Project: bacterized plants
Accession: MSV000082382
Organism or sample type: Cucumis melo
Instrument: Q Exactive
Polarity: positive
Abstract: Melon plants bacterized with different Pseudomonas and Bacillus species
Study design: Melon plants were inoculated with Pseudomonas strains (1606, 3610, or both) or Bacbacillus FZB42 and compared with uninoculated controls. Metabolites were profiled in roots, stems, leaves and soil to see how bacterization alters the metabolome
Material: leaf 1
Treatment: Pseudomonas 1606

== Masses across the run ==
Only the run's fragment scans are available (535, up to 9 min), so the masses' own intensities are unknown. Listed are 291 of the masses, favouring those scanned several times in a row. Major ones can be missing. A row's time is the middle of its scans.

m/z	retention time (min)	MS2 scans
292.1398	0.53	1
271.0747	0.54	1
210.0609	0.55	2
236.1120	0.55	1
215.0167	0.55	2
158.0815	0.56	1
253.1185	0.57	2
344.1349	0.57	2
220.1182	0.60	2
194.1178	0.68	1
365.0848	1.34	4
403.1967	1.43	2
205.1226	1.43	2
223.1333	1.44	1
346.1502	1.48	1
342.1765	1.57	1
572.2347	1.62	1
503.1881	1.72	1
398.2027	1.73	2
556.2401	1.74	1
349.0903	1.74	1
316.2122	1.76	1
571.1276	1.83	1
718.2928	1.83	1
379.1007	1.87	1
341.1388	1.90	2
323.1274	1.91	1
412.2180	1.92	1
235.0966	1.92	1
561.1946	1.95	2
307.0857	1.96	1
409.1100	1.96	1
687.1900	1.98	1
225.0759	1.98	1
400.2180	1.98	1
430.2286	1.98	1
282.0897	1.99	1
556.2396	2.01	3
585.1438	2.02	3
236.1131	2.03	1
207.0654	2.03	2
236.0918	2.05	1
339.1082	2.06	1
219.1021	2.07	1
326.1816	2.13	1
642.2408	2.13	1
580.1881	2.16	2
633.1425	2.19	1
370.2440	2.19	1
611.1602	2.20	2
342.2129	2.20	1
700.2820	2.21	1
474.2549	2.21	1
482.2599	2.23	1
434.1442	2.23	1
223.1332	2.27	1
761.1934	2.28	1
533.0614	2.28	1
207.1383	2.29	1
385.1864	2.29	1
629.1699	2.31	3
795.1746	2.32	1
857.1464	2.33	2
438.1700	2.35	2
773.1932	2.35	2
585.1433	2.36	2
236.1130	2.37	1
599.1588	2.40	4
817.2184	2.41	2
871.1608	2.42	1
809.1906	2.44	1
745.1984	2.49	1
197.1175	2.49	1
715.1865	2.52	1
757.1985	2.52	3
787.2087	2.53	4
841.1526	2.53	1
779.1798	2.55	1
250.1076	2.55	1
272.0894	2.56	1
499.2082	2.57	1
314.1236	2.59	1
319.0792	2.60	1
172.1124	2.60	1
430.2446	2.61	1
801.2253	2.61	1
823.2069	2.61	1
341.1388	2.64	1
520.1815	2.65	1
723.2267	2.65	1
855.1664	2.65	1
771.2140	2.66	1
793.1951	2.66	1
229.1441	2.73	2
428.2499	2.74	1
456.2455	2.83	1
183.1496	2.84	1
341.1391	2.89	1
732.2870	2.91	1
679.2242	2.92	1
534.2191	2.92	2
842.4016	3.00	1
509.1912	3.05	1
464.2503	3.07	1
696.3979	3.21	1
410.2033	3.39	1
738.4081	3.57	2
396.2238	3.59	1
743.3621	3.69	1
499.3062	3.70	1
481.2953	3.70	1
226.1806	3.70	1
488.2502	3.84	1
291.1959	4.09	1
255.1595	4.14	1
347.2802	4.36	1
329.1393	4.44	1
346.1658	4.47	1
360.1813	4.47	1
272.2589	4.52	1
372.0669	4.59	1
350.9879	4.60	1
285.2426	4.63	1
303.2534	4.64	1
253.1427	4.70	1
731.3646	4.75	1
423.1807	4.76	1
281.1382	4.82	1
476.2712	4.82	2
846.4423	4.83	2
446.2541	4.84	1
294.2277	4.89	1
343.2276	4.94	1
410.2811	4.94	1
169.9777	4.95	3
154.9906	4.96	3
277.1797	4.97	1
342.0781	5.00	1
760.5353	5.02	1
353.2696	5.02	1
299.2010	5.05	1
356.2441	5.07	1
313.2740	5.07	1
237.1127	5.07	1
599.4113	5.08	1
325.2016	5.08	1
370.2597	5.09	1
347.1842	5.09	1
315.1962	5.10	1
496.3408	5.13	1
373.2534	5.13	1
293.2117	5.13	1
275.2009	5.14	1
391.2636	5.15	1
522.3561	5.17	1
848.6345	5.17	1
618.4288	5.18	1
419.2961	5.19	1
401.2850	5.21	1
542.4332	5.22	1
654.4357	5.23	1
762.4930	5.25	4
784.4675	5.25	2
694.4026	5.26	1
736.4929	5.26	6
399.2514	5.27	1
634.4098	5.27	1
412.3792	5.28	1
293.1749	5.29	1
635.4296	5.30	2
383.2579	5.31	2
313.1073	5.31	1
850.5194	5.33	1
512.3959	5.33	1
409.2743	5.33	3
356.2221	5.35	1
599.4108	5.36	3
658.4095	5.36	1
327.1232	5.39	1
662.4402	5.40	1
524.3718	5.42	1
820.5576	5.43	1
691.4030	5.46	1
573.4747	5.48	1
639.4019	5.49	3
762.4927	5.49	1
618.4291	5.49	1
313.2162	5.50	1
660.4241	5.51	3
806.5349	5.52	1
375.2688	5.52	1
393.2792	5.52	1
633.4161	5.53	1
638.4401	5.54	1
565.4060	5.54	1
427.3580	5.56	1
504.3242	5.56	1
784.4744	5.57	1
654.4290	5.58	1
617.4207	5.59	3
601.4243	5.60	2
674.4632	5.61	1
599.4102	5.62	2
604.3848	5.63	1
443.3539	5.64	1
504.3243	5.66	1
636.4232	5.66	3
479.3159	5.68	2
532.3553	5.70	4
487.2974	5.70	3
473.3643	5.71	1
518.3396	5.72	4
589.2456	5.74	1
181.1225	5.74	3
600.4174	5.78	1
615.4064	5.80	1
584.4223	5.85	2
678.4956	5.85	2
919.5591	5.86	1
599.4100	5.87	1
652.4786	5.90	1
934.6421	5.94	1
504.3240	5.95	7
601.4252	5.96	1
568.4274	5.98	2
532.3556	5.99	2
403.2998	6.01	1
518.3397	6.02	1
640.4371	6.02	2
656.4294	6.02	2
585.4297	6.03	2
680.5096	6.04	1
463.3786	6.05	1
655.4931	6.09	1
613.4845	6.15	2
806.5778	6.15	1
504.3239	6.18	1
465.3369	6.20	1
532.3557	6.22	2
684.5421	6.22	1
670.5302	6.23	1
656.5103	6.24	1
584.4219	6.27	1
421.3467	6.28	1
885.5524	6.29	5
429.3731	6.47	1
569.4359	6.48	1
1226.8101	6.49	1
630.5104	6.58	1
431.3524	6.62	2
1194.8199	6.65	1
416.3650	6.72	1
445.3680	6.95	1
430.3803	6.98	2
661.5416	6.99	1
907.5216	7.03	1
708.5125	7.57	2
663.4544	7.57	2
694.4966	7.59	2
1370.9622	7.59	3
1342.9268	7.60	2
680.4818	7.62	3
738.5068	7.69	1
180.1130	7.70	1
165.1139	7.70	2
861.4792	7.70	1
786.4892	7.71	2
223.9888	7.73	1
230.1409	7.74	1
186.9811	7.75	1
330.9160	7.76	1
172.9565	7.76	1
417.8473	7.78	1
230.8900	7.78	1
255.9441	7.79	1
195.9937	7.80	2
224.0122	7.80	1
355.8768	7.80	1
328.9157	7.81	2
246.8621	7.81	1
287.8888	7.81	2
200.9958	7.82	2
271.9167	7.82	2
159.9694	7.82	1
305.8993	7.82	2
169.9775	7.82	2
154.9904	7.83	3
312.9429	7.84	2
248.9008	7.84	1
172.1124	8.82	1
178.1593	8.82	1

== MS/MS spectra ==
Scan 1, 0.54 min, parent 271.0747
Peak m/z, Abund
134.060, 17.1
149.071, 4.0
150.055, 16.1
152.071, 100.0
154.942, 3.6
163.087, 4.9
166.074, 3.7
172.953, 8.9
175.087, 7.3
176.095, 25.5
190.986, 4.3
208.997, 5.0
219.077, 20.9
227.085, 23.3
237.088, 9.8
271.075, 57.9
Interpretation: [M+H]+ of C11H14N2O4S; best candidate, uncertain: Cc1ncc(CO)c(C2NC(C(=O)O)CS2)c1O.
Ranked candidates for C11H14N2O4S [M+H]+:
  Cc1ncc(CO)c(C2NC(C(=O)O)CS2)c1O: 0.54
  Cc1ncc(CO)c(C=NC(CS)C(=O)O)c1O (in silico): 0.07
  none of these: 0.39
Peak assignments:
  134.060 C8H8NO+
  150.055 C8H8NO2+
  152.071 C8H10NO2+
  163.087 C9H11N2O+
  175.087 C10H11N2O+ (loss of CH4O3S)
  176.095 C10H12N2O+•
  219.077 C11H11N2O3+
  227.085 C10H15N2O2S+ (loss of CO2)
  237.088 C11H13N2O4+ (loss of H2S)
  271.075 C11H15N2O4S+ precursor

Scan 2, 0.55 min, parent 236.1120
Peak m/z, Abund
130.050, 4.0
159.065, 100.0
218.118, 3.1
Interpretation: Likely triacetin, CC(=O)OCC(COC(C)=O)OC(C)=O (C9H14O6, [M+NH4]+).
Ranked candidates for C9H14O6 [M+NH4]+:
  triacetin, CC(=O)OCC(COC(C)=O)OC(C)=O: 0.81
  1,1-diacetyloxypropan-2-yl acetate, CC(=O)OC(C)C(OC(C)=O)OC(C)=O: 0.04
  none of these: 0.15
Peak assignments:
  159.065 C7H11O4+ (loss of C2H7NO2)

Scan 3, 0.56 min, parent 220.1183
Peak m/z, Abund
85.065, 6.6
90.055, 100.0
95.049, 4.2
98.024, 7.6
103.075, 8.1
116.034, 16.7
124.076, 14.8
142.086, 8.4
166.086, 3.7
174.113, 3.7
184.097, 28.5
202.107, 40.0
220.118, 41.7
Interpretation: Neutral formula C9H17NO5 ([M+H]+); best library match pantothenic acid, SMILES CC(C)(CO)C(O)C(=O)NCCC(=O)O. A positional isomer or stereoisomer could give the same spectrum. Belongs to Organooxygen compounds.
Peak assignments:
  85.065 C5H9O+
  90.055 C3H8NO2+
  95.049 C6H7O+
  98.024 C4H4NO2+
  103.075 C5H11O2+ (*C(O)C(C)(C)CO)
  116.034 C4H6NO3+ (*C(=O)NCCC(=O)O)
  124.076 C7H10NO+
  142.086 C7H12NO2+ (loss of C2H6O3)
  166.086 C9H12NO2+ (loss of 3 H2O)
  174.113 C8H16NO3+ (loss of CH2O2)
  184.097 C9H14NO3+ (loss of 2 H2O)
  202.107 C9H16NO4+ (loss of H2O)
  220.118 C9H18NO5+ precursor

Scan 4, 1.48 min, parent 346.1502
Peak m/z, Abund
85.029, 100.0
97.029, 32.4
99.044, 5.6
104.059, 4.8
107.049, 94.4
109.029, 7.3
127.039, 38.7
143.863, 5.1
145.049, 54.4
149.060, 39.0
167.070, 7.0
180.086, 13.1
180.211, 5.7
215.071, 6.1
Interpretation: Tentatively O=C(O)CCc1ccc(OC2OC(CO)C(O)C(O)C2O)cc1 or a related isomer (C15H20O8, [M+NH4]+). Likely class: Organooxygen compounds.
Peak assignments:
  85.029 C4H5O2+
  97.029 C5H5O2+
  99.044 C5H7O2+
  107.049 C7H7O+
  109.029 C6H5O2+
  127.039 C6H7O3+
  145.049 C6H9O4+
  149.060 C9H9O2+
  167.070 C9H11O3+
  180.086 C6H14NO5+
  215.071 C13H11O3+

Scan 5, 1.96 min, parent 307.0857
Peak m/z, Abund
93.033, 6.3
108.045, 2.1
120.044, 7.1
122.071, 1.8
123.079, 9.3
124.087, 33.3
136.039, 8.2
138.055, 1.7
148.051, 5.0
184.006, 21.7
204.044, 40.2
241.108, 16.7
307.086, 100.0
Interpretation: Likely Cc1cc(C)nc(NS(=O)(=O)c2ccc(NC=O)cc2)n1 (C13H14N4O3S, [M+H]+). Likely class: Benzene and substituted derivatives.
Ranked candidates for C13H14N4O3S [M+H]+:
  Cc1cc(C)nc(NS(=O)(=O)c2ccc(NC=O)cc2)n1: 0.73
  none of these: 0.27
Peak assignments:
  93.033 C6H5O+
  108.045 C6H6NO+
  120.044 C7H6NO+ (*c1ccc(NC=O)cc1)
  122.071 C6H8N3+ (*Nc1nc(C)cc(C)n1)
  123.079 C6H9N3+•
  124.087 C6H10N3+ (*Nc1nc(C)cc(C)n1)
  136.039 C7H6NO2+
  138.055 C7H8NO2+
  148.051 C7H6N3O+
  184.006 C7H6NO3S+ (*S(=O)(=O)c1ccc(NC=O)cc1)
  204.044 C6H10N3O3S+
  241.108 C13H13N4O+ (loss of H2O2S)
  307.086 C13H15N4O3S+ precursor

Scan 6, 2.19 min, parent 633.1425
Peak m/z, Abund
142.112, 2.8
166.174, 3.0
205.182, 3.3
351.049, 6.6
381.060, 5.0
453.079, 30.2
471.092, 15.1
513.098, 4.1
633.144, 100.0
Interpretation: Tentatively Lutonarin, O=c1cc(-c2ccc(O)c(O)c2)oc2cc(OC3OC(CO)C(O)C(O)C3O)c(C3OC(CO)C(O)C(O)C3O)c(O)c12 or a related isomer (C27H30O16, [M+Na]+). Likely class: Flavonoids.
Ranked candidates for C27H30O16 [M+Na]+:
  Lutonarin, O=c1cc(-c2ccc(O)c(O)c2)oc2cc(OC3OC(CO)C(O)C(O)C3O)c(C3OC(CO)C(O)C(O)C3O)c(O)c12: 0.20
  Meloside L, O=c1cc(-c2ccc(O)c(O)c2)oc2cc(O)c(C3OC(CO)C(O)C(O)C3OC3OC(CO)C(O)C(O)C3O)c(O)c12: 0.06
  2''-O-Galactopyranosylorientin, O=c1cc(-c2ccc(O)c(O)c2)oc2c(C3OC(CO)C(O)C(O)C3OC3OC(CO)C(O)C(O)C3O)c(O)cc(O)c12: 0.04
  none of these: 0.70
Peak assignments:
  351.049 C19H11O7+
  381.060 C20H13O8+
  453.079 C21H18NaO10+
  633.144 C27H30NaO16+ precursor

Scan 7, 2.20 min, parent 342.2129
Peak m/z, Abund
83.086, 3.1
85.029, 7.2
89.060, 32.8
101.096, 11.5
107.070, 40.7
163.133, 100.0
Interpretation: Likely CCCCOCCOCCOC1OC(CO)C(O)C(O)C1O or a close isomer (C14H28O8, [M+NH4]+). Likely class: Organooxygen compounds.
Peak assignments:
  85.029 C4H5O2+
  89.060 C4H9O2+
  101.096 C6H13O+
  107.070 C4H11O3+
  163.133 C8H19O3+

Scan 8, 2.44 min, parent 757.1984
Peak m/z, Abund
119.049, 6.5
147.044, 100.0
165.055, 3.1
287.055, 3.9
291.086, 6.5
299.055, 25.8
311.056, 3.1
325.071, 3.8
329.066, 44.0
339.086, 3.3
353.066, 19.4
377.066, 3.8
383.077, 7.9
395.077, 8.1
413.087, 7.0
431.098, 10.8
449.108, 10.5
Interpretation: Tentative: Isoorientin-2''-O-(6'''-(E)-P-coumaroyl)-glucoside (C36H36O18, [M+H]+), O=C(C=Cc1ccc(O)cc1)OCC1OC(OC2C(c3c(O)cc4oc(-c5ccc(O)c(O)c5)cc(=O)c4c3O)OC(CO)C(O)C2O)C(O)C(O)C1O, or a close isomer. Compound class: Flavonoids.
Peak assignments:
  147.044 C9H7O2+
  165.055 C9H9O3+
  287.055 C15H11O6+
  291.086 C15H15O6+
  299.055 C16H11O6+
  329.066 C17H13O7+
  353.066 C19H13O7+
  377.066 C21H13O7+
  383.077 C20H15O8+
  413.087 C21H17O9+
  449.108 C21H21O11+

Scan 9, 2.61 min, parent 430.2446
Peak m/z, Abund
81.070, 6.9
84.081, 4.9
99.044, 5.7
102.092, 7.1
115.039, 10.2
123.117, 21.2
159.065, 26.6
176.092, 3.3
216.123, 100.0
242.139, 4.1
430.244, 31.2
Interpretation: Likely COC(=O)CCC(=O)OCCN1C(C)(C)CC(OC(=O)CCC(=O)OC)CC1(C)C (C21H35NO8, [M+H]+).
Ranked candidates for C21H35NO8 [M+H]+:
  COC(=O)CCC(=O)OCCN1C(C)(C)CC(OC(=O)CCC(=O)OC)CC1(C)C: 0.78
  none of these: 0.22
Peak assignments:
  81.070 C6H9+
  84.081 C5H10N+ tetrahydropyridinium (piperidine type)
  99.044 C5H7O2+
  102.092 C5H12NO+
  115.039 C5H7O3+ (*C(=O)CCC(=O)OC)
  123.117 C9H15+
  159.065 C7H11O4+ (*CCOC(=O)CCC(=O)OC)
  216.123 C10H18NO4+
  242.139 C12H20NO4+
  430.244 C21H36NO8+ precursor

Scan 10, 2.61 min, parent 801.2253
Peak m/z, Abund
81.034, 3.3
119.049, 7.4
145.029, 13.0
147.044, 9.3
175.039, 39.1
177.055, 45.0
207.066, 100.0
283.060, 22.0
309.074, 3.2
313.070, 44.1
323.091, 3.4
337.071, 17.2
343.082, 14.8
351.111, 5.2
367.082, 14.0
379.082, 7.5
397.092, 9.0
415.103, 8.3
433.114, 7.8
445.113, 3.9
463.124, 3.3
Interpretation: Tentatively 6'''-O-Sinapoylsaponarin, COc1cc(C=CC(=O)OCC2OC(Oc3cc4oc(-c5ccc(O)cc5)cc(=O)c4c(O)c3C3OC(CO)C(O)C(O)C3O)C(O)C(O)C2O)cc(OC)c1O or a related isomer (C38H40O19, [M+H]+). Likely class: Flavonoids.
Ranked candidates for C38H40O19 [M+H]+:
  6'''-O-Sinapoylsaponarin, COc1cc(C=CC(=O)OCC2OC(Oc3cc4oc(-c5ccc(O)cc5)cc(=O)c4c(O)c3C3OC(CO)C(O)C(O)C3O)C(O)C(O)C2O)cc(OC)c1O: 0.15
  2''-O-(6-sinapoylglucosyl)isovitexin, COc1cc(C=CC(=O)OCC2OC(OC3C(c4c(O)cc5oc(-c6ccc(O)cc6)cc(=O)c5c4O)OC(CO)C(O)C3O)C(O)C(O)C2O)cc(OC)c1O: 0.09
  none of these: 0.76
Peak assignments:
  119.049 C8H7O+
  145.029 C9H5O2+
  147.044 C9H7O2+
  175.039 C10H7O3+
  177.055 C10H9O3+
  207.066 C11H11O4+
  283.060 C16H11O5+
  313.070 C17H13O6+
  337.071 C19H13O6+
  343.082 C18H15O7+
  367.082 C20H15O7+
  379.082 C21H15O7+
  397.092 C21H17O8+
  415.103 C21H19O9+
  433.114 C21H21O10+

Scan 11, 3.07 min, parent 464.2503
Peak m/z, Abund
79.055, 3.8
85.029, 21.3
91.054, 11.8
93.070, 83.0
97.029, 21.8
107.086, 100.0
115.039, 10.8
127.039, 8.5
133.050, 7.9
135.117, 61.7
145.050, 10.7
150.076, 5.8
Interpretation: C21H34O10, [M+NH4]+: OC1(CO)COC(OCC2OC(OCC3=CCC4CC3C4(C)C)C(O)C(O)C2O)C1O or an isomer (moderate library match). The isomer [(1S,5R)-6,6-Dimethylbicyclo[3.1.1]hept-2-en-2-yl]methyl 6-O-alpha-L-arabinopyranosyl-beta-D-glucopyranoside (CC1(C)C2CC=C(COC3OC(COC4OCC(O)C(O)C4O)C(O)C(O)C3O)C1C2) fits about as well.
Peak assignments:
  79.055 C6H7+
  85.029 C4H5O2+
  91.054 C7H7+
  93.070 C7H9+
  97.029 C5H5O2+
  107.086 C8H11+
  115.039 C5H7O3+
  127.039 C6H7O3+
  133.050 C5H9O4+
  135.117 C10H15+
  145.050 C6H9O4+
  150.076 C5H12NO4+

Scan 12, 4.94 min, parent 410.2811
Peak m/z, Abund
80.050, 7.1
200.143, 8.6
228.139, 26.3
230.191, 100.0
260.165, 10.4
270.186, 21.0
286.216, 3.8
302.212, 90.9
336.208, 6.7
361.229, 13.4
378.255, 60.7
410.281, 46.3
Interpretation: Formula C25H35N3O2, ion [M+H]+. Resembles Marineosin a (C1CCCCC2CC(C)OC3(N=C(c4ccc[nH]4)CC3OC)C2c2ccc([nH]2)CC1) but not peak for peak; possibly an isomer. (Organoheterocyclic compounds / Oxanes).
Peak assignments:
  80.050 C5H6N+
  200.143 C14H18N+
  228.139 C15H18NO+
  230.191 C16H24N+
  260.165 C16H22NO2+
  270.186 C18H24NO+
  286.216 C19H28NO+
  302.212 C19H28NO2+
  336.208 C21H26N3O+ (loss of C4H10O)
  361.229 C24H29N2O+
  378.255 C24H32N3O+ (loss of CH4O)
  410.281 C25H36N3O2+ precursor

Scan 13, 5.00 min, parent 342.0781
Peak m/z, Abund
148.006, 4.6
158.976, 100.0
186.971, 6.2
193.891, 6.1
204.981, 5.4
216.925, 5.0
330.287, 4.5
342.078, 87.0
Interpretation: Best structure, with high confidence: Propiconazole, CCCC1COC(Cn2cncn2)(c2ccc(Cl)cc2Cl)O1 (C15H17Cl2N3O2, [M+H]+).
Ranked candidates for C15H17Cl2N3O2 [M+H]+:
  Propiconazole, CCCC1COC(Cn2cncn2)(c2ccc(Cl)cc2Cl)O1: 0.93
  none of these: 0.07
Peak assignments:
  158.976 C7H5Cl2+
  186.971 C8H5Cl2O+
  204.981 C8H7Cl2O2+
  342.078 C15H18Cl2N3O2+ precursor

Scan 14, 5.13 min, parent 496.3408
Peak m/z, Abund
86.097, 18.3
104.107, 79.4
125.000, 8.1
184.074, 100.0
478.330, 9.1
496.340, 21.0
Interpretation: Lipid: LPC 16:0 (C24H50NO7P, [M+H]+).
Peak assignments:
  86.097 C5H12N+
  104.107 C5H14NO+
  125.000 C2H6O4P+
  184.074 C5H15NO4P+
  478.330 C24H49NO6P+ (loss of H2O)
  496.340 C24H51NO7P+ precursor

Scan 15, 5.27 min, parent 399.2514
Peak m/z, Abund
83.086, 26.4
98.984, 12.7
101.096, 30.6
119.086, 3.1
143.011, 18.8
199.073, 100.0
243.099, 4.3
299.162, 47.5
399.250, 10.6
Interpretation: Putatively Tri(butoxyethyl)phosphate (C18H39O7P, [M+H]+): O(CCCC)CCOP(=O)(OCCOCCCC)OCCOCCCC. Belongs to Organic phosphoric acids and derivatives.
Peak assignments:
  83.086 C6H11+
  98.984 H4O4P+
  101.096 C6H13O+ (*CCOCCCC)
  143.011 C2H8O5P+
  199.073 C6H16O5P+
  243.099 C8H20O6P+
  299.162 C12H28O6P+ (*OP(=O)(OCCOCCCC)OCCOCCCC)
  399.250 C18H40O7P+ precursor

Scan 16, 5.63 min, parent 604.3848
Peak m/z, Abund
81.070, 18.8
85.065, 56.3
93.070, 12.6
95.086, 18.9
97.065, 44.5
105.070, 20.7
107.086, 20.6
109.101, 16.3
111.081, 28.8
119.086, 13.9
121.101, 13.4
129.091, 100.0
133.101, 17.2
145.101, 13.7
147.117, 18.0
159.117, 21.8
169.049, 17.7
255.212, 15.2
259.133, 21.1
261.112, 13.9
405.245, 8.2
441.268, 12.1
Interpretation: [M+NH4]+ of C34H50O8; best candidate, uncertain: Tetronomycin, C=C1OC(=O)C(C(=O)C(C)C2C(C)CCCC2C=C(CO)C2OC(C=CCC3CCC(C(C)OC)O3)CCC2C)=C1O.
Ranked candidates for C34H50O8 [M+NH4]+:
  Tetronomycin, C=C1OC(=O)C(C(=O)C(C)C2C(C)CCCC2C=C(CO)C2OC(C=CCC3CCC(C(C)OC)O3)CCC2C)=C1O: 0.64
  none of these: 0.36
Peak assignments:
  81.070 C6H9+
  85.065 C5H9O+
  93.070 C7H9+
  95.086 C7H11+
  97.065 C6H9O+
  105.070 C8H9+
  107.086 C8H11+
  109.101 C8H13+
  111.081 C7H11O+
  119.086 C9H11+
  121.101 C9H13+
  129.091 C7H13O2+
  133.101 C10H13+
  145.101 C11H13+
  147.117 C11H15+
  159.117 C12H15+
  169.049 C8H9O4+
  255.212 C19H27+
  259.133 C16H19O3+
  261.112 C15H17O4+

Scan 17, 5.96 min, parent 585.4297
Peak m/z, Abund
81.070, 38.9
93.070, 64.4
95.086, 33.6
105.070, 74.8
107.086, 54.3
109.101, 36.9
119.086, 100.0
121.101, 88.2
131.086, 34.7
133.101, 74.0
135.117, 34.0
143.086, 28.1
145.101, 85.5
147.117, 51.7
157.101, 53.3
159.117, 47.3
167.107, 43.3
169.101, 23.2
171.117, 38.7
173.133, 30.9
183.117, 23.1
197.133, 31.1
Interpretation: Formula C40H56O3, ion [M+H]+. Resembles Antheraxanthin (CC(C=CC=C(C)C=CC1=C(C)CC(O)CC1(C)C)=CC=CC=C(C)C=CC=C(C)C=CC12OC1(C)CC(O)CC2(C)C) but not peak for peak; possibly an isomer.
Peak assignments:
  93.070 C7H9+
  95.086 C7H11+
  105.070 C8H9+
  107.086 C8H11+
  109.101 C8H13+
  119.086 C9H11+
  121.101 C9H13+
  131.086 C10H11+
  133.101 C10H13+
  135.117 C10H15+
  143.086 C11H11+
  145.101 C11H13+
  147.117 C11H15+
  157.101 C12H13+
  159.117 C12H15+
  169.101 C13H13+
  171.117 C13H15+
  173.133 C13H17+
  183.117 C14H15+
  197.133 C15H17+

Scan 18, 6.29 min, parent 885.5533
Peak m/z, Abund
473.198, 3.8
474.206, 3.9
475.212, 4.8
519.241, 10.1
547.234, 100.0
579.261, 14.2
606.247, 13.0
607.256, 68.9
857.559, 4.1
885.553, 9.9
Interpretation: Tentatively Pheophytin-b, C=Cc1c(C)c2cc3nc(c4c5[nH]c(cc6nc(cc1[nH]2)C(C=O)=C6CC)c(C)c5C(=O)C4C(=O)OC)C(CCC(=O)OCC=C(C)CCCC(C)CCCC(C)CCCC(C)C)C3C or a related isomer (C55H72N4O6, [M+H]+). Likely class: Tetrapyrroles and derivatives.
Peak assignments:
  547.234 C33H31N4O4+
  579.261 C34H35N4O5+
  606.247 C35H34N4O6+•
  607.256 C35H35N4O6+
  857.559 C54H73N4O5+ (loss of CO)
  885.553 C55H73N4O6+ precursor

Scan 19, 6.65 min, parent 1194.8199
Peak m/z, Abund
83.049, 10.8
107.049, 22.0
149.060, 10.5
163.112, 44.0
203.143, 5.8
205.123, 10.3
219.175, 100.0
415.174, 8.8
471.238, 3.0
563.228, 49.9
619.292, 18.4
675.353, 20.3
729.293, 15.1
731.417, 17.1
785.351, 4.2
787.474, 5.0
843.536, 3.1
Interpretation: Likely Antioxidant 1010, CC(C)(C)c1cc(CCC(=O)OCC(COC(=O)CCc2cc(C(C)(C)C)c(O)c(C(C)(C)C)c2)(COC(=O)CCc2cc(C(C)(C)C)c(O)c(C(C)(C)C)c2)COC(=O)CCc2cc(C(C)(C)C)c(O)c(C(C)(C)C)c2)cc(C(C)(C)C)c1O (C73H108O12, [M+NH4]+).
Ranked candidates for C73H108O12 [M+NH4]+:
  Antioxidant 1010, CC(C)(C)c1cc(CCC(=O)OCC(COC(=O)CCc2cc(C(C)(C)C)c(O)c(C(C)(C)C)c2)(COC(=O)CCc2cc(C(C)(C)C)c(O)c(C(C)(C)C)c2)COC(=O)CCc2cc(C(C)(C)C)c(O)c(C(C)(C)C)c2)cc(C(C)(C)C)c1O: 0.85
  none of these: 0.15
Peak assignments:
  83.049 C5H7O+
  107.049 C7H7O+ hydroxybenzyl
  149.060 C9H9O2+
  163.112 C11H15O+
  203.143 C14H19O+
  205.123 C13H17O2+
  219.175 C15H23O+ (*Cc1cc(C(C)(C)C)c(O)c(C(C)(C)C)c1)
  415.174 C23H27O7+
  675.353 C40H51O9+
  729.293 C41H45O12+
  731.417 C44H59O9+

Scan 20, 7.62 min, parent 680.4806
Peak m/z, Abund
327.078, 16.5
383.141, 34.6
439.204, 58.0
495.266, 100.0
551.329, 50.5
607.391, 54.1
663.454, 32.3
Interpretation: Likely Tris(2,4-di-tert-butylphenyl)phosphate, CC(C)(C)c1ccc(OP(=O)(Oc2ccc(C(C)(C)C)cc2C(C)(C)C)Oc2ccc(C(C)(C)C)cc2C(C)(C)C)c(C(C)(C)C)c1 (C42H63O4P, [M+NH4]+). Likely class: Organic phosphoric acids and derivatives.
Ranked candidates for C42H63O4P [M+NH4]+:
  Tris(2,4-di-tert-butylphenyl)phosphate, CC(C)(C)c1ccc(OP(=O)(Oc2ccc(C(C)(C)C)cc2C(C)(C)C)Oc2ccc(C(C)(C)C)cc2C(C)(C)C)c(C(C)(C)C)c1: 0.84
  none of these: 0.16
Peak assignments:
  327.078 C18H16O4P+
  383.141 C22H24O4P+
  439.204 C26H32O4P+
  495.266 C30H40O4P+
  551.329 C34H48O4P+
  607.391 C38H56O4P+ (loss of C4H11N)
  663.454 C42H64O4P+ (loss of NH3)

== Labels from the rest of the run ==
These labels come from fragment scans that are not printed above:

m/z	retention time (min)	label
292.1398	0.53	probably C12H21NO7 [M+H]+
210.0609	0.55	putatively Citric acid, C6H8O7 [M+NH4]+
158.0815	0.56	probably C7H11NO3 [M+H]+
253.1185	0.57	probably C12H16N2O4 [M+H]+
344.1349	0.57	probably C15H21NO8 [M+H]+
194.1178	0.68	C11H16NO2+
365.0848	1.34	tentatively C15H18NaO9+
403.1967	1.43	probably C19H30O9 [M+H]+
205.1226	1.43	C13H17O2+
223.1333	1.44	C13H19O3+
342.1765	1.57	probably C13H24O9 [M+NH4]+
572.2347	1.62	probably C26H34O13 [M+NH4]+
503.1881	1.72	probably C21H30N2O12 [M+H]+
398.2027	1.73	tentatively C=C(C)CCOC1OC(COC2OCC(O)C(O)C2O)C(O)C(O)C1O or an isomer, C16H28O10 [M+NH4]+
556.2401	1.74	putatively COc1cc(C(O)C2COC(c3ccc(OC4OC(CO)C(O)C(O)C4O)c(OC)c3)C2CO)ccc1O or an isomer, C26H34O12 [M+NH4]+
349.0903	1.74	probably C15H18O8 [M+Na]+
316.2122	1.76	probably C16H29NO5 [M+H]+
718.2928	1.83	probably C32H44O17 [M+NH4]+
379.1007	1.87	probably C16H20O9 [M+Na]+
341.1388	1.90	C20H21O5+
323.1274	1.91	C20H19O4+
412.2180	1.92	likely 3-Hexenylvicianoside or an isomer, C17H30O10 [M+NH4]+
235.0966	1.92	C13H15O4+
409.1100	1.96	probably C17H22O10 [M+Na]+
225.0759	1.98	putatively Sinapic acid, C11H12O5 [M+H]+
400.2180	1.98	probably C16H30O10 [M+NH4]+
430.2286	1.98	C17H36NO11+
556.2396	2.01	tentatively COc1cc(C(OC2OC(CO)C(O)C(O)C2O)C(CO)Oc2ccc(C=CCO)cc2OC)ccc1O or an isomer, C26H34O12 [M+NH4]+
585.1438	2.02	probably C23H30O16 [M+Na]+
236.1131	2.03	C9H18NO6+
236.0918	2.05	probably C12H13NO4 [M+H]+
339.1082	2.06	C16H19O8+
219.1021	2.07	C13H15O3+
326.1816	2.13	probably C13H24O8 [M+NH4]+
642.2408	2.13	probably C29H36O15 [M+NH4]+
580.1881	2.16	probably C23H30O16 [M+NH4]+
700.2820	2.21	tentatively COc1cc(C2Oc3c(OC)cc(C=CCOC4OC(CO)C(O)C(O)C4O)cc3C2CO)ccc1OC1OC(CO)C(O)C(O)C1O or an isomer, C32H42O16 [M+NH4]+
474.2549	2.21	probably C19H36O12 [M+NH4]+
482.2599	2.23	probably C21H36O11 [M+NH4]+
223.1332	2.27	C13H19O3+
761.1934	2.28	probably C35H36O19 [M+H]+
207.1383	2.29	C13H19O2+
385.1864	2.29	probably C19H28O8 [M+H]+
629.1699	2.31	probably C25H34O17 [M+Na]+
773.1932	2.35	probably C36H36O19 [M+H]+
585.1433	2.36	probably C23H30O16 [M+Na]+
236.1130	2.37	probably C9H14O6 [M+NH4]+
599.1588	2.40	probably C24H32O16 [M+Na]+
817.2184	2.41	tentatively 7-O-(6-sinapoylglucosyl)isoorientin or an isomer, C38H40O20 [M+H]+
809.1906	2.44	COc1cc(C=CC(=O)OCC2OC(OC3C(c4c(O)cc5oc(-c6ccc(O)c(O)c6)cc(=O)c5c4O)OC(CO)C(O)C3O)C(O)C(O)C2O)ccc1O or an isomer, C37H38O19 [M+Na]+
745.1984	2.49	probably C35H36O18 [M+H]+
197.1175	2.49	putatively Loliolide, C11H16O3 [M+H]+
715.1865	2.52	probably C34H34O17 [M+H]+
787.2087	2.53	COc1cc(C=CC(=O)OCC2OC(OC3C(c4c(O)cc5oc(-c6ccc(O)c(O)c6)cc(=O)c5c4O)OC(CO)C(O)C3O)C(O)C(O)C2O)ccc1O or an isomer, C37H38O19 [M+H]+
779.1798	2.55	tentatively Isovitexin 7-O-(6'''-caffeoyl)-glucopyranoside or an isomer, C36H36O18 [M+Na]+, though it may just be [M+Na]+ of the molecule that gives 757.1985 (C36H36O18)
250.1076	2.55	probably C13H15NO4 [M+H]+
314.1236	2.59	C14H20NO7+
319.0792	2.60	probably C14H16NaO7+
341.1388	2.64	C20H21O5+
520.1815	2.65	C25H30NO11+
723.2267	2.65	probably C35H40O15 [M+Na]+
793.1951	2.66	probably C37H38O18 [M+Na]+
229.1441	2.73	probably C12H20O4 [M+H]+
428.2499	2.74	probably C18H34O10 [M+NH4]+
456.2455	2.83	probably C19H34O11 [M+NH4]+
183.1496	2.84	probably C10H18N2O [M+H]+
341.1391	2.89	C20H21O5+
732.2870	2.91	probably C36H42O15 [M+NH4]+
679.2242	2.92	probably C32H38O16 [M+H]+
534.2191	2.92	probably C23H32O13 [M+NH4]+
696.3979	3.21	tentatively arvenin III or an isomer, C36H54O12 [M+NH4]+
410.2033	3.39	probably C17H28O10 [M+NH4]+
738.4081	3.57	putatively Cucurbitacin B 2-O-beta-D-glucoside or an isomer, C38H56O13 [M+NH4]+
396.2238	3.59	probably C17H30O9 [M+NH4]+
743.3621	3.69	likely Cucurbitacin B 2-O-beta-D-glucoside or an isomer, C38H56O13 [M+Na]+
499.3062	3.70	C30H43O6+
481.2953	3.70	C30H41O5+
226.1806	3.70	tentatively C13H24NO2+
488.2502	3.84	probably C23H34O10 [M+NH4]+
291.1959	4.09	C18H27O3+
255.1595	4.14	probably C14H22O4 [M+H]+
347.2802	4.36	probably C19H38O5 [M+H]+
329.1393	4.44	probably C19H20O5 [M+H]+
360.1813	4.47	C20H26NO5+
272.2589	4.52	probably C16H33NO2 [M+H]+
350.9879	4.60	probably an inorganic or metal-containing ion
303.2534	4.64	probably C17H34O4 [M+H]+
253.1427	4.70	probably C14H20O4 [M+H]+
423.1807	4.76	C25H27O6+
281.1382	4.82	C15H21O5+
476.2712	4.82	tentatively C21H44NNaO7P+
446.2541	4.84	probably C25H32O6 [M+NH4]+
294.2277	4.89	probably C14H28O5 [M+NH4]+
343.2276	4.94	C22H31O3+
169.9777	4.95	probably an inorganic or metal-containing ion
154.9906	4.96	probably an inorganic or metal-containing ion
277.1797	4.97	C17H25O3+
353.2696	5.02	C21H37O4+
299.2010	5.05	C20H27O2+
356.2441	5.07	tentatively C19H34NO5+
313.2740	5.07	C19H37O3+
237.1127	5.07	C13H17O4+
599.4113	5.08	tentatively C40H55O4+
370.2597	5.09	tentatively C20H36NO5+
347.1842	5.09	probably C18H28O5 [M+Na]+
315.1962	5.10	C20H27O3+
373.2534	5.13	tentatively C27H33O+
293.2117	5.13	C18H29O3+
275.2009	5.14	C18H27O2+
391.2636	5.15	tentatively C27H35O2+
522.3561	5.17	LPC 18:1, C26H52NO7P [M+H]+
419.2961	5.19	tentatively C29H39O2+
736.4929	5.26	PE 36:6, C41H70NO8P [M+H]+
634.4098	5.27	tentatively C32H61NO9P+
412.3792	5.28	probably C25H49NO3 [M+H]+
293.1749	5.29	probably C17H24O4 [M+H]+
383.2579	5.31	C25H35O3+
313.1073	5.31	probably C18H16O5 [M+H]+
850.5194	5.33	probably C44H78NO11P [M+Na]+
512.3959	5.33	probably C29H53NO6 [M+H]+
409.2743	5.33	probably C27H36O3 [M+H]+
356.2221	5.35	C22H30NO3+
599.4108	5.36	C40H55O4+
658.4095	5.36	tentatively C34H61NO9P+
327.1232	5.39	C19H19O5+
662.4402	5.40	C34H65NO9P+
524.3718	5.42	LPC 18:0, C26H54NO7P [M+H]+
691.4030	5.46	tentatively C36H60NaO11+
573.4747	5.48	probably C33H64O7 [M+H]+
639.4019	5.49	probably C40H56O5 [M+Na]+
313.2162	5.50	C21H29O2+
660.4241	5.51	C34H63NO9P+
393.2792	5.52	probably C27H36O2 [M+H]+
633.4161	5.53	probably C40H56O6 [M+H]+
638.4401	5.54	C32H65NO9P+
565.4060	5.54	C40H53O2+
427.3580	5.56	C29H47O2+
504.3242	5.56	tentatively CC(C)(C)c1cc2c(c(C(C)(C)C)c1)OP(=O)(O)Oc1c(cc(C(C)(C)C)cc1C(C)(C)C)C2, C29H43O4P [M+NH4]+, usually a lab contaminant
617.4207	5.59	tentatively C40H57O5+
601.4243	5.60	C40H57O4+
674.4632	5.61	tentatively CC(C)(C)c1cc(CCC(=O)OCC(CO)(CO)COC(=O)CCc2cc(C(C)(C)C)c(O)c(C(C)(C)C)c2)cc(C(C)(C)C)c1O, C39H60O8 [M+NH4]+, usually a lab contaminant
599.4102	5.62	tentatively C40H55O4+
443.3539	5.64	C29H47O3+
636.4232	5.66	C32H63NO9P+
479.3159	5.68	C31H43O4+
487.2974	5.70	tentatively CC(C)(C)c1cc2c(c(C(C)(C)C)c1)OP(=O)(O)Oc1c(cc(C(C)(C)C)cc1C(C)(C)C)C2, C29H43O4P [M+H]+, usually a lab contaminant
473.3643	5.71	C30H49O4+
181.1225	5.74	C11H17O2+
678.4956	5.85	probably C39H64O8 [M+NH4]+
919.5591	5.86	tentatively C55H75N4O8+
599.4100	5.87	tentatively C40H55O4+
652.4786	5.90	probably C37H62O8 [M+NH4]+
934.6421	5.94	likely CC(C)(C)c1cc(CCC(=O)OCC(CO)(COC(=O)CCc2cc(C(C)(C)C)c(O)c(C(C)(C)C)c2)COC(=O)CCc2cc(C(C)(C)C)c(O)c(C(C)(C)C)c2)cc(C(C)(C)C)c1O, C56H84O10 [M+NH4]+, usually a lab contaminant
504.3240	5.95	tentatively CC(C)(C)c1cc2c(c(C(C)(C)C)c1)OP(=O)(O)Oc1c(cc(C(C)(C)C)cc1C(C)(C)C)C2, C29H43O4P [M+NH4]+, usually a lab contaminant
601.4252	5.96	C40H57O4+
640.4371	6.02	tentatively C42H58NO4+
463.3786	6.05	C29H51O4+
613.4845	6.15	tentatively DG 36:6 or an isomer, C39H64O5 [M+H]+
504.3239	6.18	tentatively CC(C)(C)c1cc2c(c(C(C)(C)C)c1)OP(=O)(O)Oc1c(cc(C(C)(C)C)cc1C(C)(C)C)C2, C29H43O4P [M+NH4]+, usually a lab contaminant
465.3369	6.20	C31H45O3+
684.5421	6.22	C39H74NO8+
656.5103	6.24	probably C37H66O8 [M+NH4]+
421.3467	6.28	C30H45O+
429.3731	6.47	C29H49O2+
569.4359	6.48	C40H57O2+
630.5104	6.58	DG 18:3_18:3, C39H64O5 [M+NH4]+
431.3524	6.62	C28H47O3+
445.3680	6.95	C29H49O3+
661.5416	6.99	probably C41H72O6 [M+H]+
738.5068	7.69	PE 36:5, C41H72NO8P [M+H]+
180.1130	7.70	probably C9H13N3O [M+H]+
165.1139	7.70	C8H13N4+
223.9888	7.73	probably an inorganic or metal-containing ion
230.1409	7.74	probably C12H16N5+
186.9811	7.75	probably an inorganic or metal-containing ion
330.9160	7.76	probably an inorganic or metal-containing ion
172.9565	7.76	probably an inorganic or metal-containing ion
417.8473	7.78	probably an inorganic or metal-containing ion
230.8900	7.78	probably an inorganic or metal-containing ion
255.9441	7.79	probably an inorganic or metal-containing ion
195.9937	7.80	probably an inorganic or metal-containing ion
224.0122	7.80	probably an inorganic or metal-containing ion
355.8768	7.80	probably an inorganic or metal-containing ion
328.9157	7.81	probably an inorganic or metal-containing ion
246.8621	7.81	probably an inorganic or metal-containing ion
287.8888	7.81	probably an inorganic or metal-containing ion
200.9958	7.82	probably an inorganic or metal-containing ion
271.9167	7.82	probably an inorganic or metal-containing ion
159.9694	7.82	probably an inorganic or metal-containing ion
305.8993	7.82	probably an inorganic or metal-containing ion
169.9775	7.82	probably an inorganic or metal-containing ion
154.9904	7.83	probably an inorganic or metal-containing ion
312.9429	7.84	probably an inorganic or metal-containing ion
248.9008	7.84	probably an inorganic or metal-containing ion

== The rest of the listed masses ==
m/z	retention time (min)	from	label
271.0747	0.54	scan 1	tentatively Cc1ncc(CO)c(C2NC(C(=O)O)CS2)c1O, C11H14N2O4S [M+H]+
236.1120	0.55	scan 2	likely triacetin, C9H14O6 [M+NH4]+
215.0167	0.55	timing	probably [M+Na]+ of the molecule that gives 210.0609 (putatively Citric acid)
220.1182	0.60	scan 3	putatively pantothenic acid, C9H17NO5 [M+H]+
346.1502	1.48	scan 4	tentatively O=C(O)CCc1ccc(OC2OC(CO)C(O)C(O)C2O)cc1 or an isomer, C15H20O8 [M+NH4]+
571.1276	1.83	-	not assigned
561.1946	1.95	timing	probably [M+Na]+ of the molecule that gives 556.2396 (C26H34O12)
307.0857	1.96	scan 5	likely Cc1cc(C)nc(NS(=O)(=O)c2ccc(NC=O)cc2)n1, C13H14N4O3S [M+H]+
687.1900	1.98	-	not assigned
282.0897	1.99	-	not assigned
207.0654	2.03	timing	probably [M+H-H2O]+ of the molecule that gives 225.0759 (putatively Sinapic acid)
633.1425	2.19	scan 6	tentatively Lutonarin or an isomer, C27H30O16 [M+Na]+
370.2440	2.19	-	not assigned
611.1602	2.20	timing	probably [M+H]+ of the molecule that gives 633.1425 (tentatively Lutonarin or an isomer)
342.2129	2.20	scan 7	likely CCCCOCCOCCOC1OC(CO)C(O)C(O)C1O or an isomer, C14H28O8 [M+NH4]+, usually a lab contaminant
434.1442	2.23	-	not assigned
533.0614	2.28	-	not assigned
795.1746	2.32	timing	probably [M+Na]+ of the molecule that gives 773.1932 (C36H36O19)
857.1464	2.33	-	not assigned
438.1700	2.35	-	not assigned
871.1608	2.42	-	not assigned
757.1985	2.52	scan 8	tentatively Isoorientin-2''-O-(6'''-(E)-P-coumaroyl)-glucoside or an isomer, C36H36O18 [M+H]+
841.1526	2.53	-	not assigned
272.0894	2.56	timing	probably [M+Na]+ of the molecule that gives 250.1076 (C13H15NO4)
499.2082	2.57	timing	probably [2M+H]+ of the molecule that gives 250.1076 (C13H15NO4)
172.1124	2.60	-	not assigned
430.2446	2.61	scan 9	likely COC(=O)CCC(=O)OCCN1C(C)(C)CC(OC(=O)CCC(=O)OC)CC1(C)C, C21H35NO8 [M+H]+, usually a lab contaminant
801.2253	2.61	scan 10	tentatively 6'''-O-Sinapoylsaponarin or an isomer, C38H40O19 [M+H]+
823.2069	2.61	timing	probably [M+Na]+ of the molecule that gives 801.2253 (tentatively 6'''-O-Sinapoylsaponarin or an isomer)
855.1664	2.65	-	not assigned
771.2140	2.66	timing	probably [M+H]+ of the molecule that gives 793.1951 (C37H38O18)
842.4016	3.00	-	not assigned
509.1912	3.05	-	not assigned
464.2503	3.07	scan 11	tentatively CC1(C)C2CC=C(COC3OC(COC4OCC(O)(CO)C4O)C(O)C(O)C3O)C1C2 or an isomer, C21H34O10 [M+NH4]+
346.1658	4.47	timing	probably [M+NH4]+ of the molecule that gives 329.1393 (C19H20O5)
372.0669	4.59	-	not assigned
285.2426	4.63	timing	probably [M+H-H2O]+ of the molecule that gives 303.2534 (C17H34O4)
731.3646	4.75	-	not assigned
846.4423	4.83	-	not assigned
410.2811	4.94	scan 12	tentatively Marineosin a or an isomer, C25H35N3O2 [M+H]+
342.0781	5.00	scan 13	Propiconazole, C15H17Cl2N3O2 [M+H]+
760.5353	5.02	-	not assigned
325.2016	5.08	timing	probably [M+H]+ of the molecule that gives 347.1842 (C18H28O5)
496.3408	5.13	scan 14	LPC 16:0, C24H50NO7P [M+H]+
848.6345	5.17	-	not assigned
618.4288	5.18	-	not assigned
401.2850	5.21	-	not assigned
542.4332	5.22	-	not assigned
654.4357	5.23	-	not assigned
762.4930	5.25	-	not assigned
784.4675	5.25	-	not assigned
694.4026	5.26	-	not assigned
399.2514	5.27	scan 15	putatively Tri(butoxyethyl)phosphate, C18H39O7P [M+H]+, usually a lab contaminant
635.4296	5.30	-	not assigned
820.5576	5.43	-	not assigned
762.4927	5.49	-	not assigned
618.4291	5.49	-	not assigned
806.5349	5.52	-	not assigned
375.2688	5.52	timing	probably [M+H-H2O]+ of the molecule that gives 393.2792 (C27H36O2)
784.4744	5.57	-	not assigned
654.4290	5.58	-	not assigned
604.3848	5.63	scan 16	tentatively Tetronomycin, C34H50O8 [M+NH4]+
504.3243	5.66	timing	probably [M+NH4]+ of the molecule that gives 487.2974 (C29H43O4P), usually a lab contaminant
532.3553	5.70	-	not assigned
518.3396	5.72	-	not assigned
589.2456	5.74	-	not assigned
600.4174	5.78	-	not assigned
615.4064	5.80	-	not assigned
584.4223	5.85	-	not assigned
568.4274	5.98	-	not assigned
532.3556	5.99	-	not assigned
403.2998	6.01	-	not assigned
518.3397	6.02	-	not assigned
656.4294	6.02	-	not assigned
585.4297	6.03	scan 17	tentatively Antheraxanthin or an isomer, C40H56O3 [M+H]+
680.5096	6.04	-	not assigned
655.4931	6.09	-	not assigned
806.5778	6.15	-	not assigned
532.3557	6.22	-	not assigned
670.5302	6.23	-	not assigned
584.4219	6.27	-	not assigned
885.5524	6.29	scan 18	tentatively Pheophytin-b or an isomer, C55H72N4O6 [M+H]+
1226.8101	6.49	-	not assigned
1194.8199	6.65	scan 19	likely Antioxidant 1010, C73H108O12 [M+NH4]+, usually a lab contaminant
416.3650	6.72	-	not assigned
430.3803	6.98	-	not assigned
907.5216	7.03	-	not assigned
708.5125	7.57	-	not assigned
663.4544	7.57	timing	probably [M+H]+ of the molecule that gives 680.4818 (likely Tris(2,4-di-tert-butylphenyl)phosphate), usually a lab contaminant
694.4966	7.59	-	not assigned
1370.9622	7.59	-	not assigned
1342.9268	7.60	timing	probably [2M+NH4]+ of the molecule that gives 680.4818 (likely Tris(2,4-di-tert-butylphenyl)phosphate), usually a lab contaminant
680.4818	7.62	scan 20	likely Tris(2,4-di-tert-butylphenyl)phosphate, C42H63O4P [M+NH4]+, usually a lab contaminant
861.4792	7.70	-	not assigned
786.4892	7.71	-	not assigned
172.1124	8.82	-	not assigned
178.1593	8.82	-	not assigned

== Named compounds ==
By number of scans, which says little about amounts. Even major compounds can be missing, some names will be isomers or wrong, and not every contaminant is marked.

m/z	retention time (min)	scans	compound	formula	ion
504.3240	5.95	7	tentatively CC(C)(C)c1cc2c(c(C(C)(C)C)c1)OP(=O)(O)Oc1c(cc(C(C)(C)C)cc1C(C)(C)C)C2, usually a lab contaminant	C29H43O4P	[M+NH4]+
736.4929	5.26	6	PE 36:6	C41H70NO8P	[M+H]+
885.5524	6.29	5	tentatively Pheophytin-b or an isomer	C55H72N4O6	[M+H]+
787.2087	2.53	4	COc1cc(C=CC(=O)OCC2OC(OC3C(c4c(O)cc5oc(-c6ccc(O)c(O)c6)cc(=O)c5c4O)OC(CO)C(O)C3O)C(O)C(O)C2O)ccc1O or an isomer	C37H38O19	[M+H]+
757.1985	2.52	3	tentatively Isoorientin-2''-O-(6'''-(E)-P-coumaroyl)-glucoside or an isomer	C36H36O18	[M+H]+
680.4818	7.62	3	likely Tris(2,4-di-tert-butylphenyl)phosphate, usually a lab contaminant	C42H63O4P	[M+NH4]+
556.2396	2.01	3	tentatively COc1cc(C(OC2OC(CO)C(O)C(O)C2O)C(CO)Oc2ccc(C=CCO)cc2OC)ccc1O or an isomer	C26H34O12	[M+NH4]+
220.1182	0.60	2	putatively pantothenic acid	C9H17NO5	[M+H]+
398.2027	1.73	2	tentatively C=C(C)CCOC1OC(COC2OCC(O)C(O)C2O)C(O)C(O)C1O or an isomer	C16H28O10	[M+NH4]+
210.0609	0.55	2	putatively Citric acid	C6H8O7	[M+NH4]+
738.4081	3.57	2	putatively Cucurbitacin B 2-O-beta-D-glucoside or an isomer	C38H56O13	[M+NH4]+
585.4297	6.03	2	tentatively Antheraxanthin or an isomer	C40H56O3	[M+H]+
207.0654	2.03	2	putatively Sinapic acid	C11H12O5	probably [M+H-H2O]+
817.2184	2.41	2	tentatively 7-O-(6-sinapoylglucosyl)isoorientin or an isomer	C38H40O20	[M+H]+
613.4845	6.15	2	tentatively DG 36:6 or an isomer	C39H64O5	[M+H]+
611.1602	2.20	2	tentatively Lutonarin or an isomer	C27H30O16	probably [M+H]+
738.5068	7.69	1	PE 36:5	C41H72NO8P	[M+H]+
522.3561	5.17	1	LPC 18:1	C26H52NO7P	[M+H]+
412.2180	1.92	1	likely 3-Hexenylvicianoside or an isomer	C17H30O10	[M+NH4]+
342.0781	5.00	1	Propiconazole	C15H17Cl2N3O2	[M+H]+
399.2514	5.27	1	putatively Tri(butoxyethyl)phosphate, usually a lab contaminant	C18H39O7P	[M+H]+
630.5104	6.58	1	DG 18:3_18:3	C39H64O5	[M+NH4]+
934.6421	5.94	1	likely CC(C)(C)c1cc(CCC(=O)OCC(CO)(COC(=O)CCc2cc(C(C)(C)C)c(O)c(C(C)(C)C)c2)COC(=O)CCc2cc(C(C)(C)C)c(O)c(C(C)(C)C)c2)cc(C(C)(C)C)c1O, usually a lab contaminant	C56H84O10	[M+NH4]+
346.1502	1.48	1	tentatively O=C(O)CCc1ccc(OC2OC(CO)C(O)C(O)C2O)cc1 or an isomer	C15H20O8	[M+NH4]+
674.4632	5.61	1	tentatively CC(C)(C)c1cc(CCC(=O)OCC(CO)(CO)COC(=O)CCc2cc(C(C)(C)C)c(O)c(C(C)(C)C)c2)cc(C(C)(C)C)c1O, usually a lab contaminant	C39H60O8	[M+NH4]+
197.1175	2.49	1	putatively Loliolide	C11H16O3	[M+H]+
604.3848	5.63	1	tentatively Tetronomycin	C34H50O8	[M+NH4]+
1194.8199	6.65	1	likely Antioxidant 1010, usually a lab contaminant	C73H108O12	[M+NH4]+
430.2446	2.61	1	likely COC(=O)CCC(=O)OCCN1C(C)(C)CC(OC(=O)CCC(=O)OC)CC1(C)C, usually a lab contaminant	C21H35NO8	[M+H]+
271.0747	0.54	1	tentatively Cc1ncc(CO)c(C2NC(C(=O)O)CS2)c1O	C11H14N2O4S	[M+H]+
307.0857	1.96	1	likely Cc1cc(C)nc(NS(=O)(=O)c2ccc(NC=O)cc2)n1	C13H14N4O3S	[M+H]+
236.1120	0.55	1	likely triacetin	C9H14O6	[M+NH4]+
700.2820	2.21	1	tentatively COc1cc(C2Oc3c(OC)cc(C=CCOC4OC(CO)C(O)C(O)C4O)cc3C2CO)ccc1OC1OC(CO)C(O)C(O)C1O or an isomer	C32H42O16	[M+NH4]+
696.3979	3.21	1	tentatively arvenin III or an isomer	C36H54O12	[M+NH4]+
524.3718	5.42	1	LPC 18:0	C26H54NO7P	[M+H]+
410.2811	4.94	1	tentatively Marineosin a or an isomer	C25H35N3O2	[M+H]+
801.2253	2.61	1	tentatively 6'''-O-Sinapoylsaponarin or an isomer	C38H40O19	[M+H]+
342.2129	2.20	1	likely CCCCOCCOCCOC1OC(CO)C(O)C(O)C1O or an isomer, usually a lab contaminant	C14H28O8	[M+NH4]+
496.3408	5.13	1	LPC 16:0	C24H50NO7P	[M+H]+
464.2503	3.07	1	tentatively CC1(C)C2CC=C(COC3OC(COC4OCC(O)(CO)C4O)C(O)C(O)C3O)C1C2 or an isomer	C21H34O10	[M+NH4]+
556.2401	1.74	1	putatively COc1cc(C(O)C2COC(c3ccc(OC4OC(CO)C(O)C(O)C4O)c(OC)c3)C2CO)ccc1O or an isomer	C26H34O12	[M+NH4]+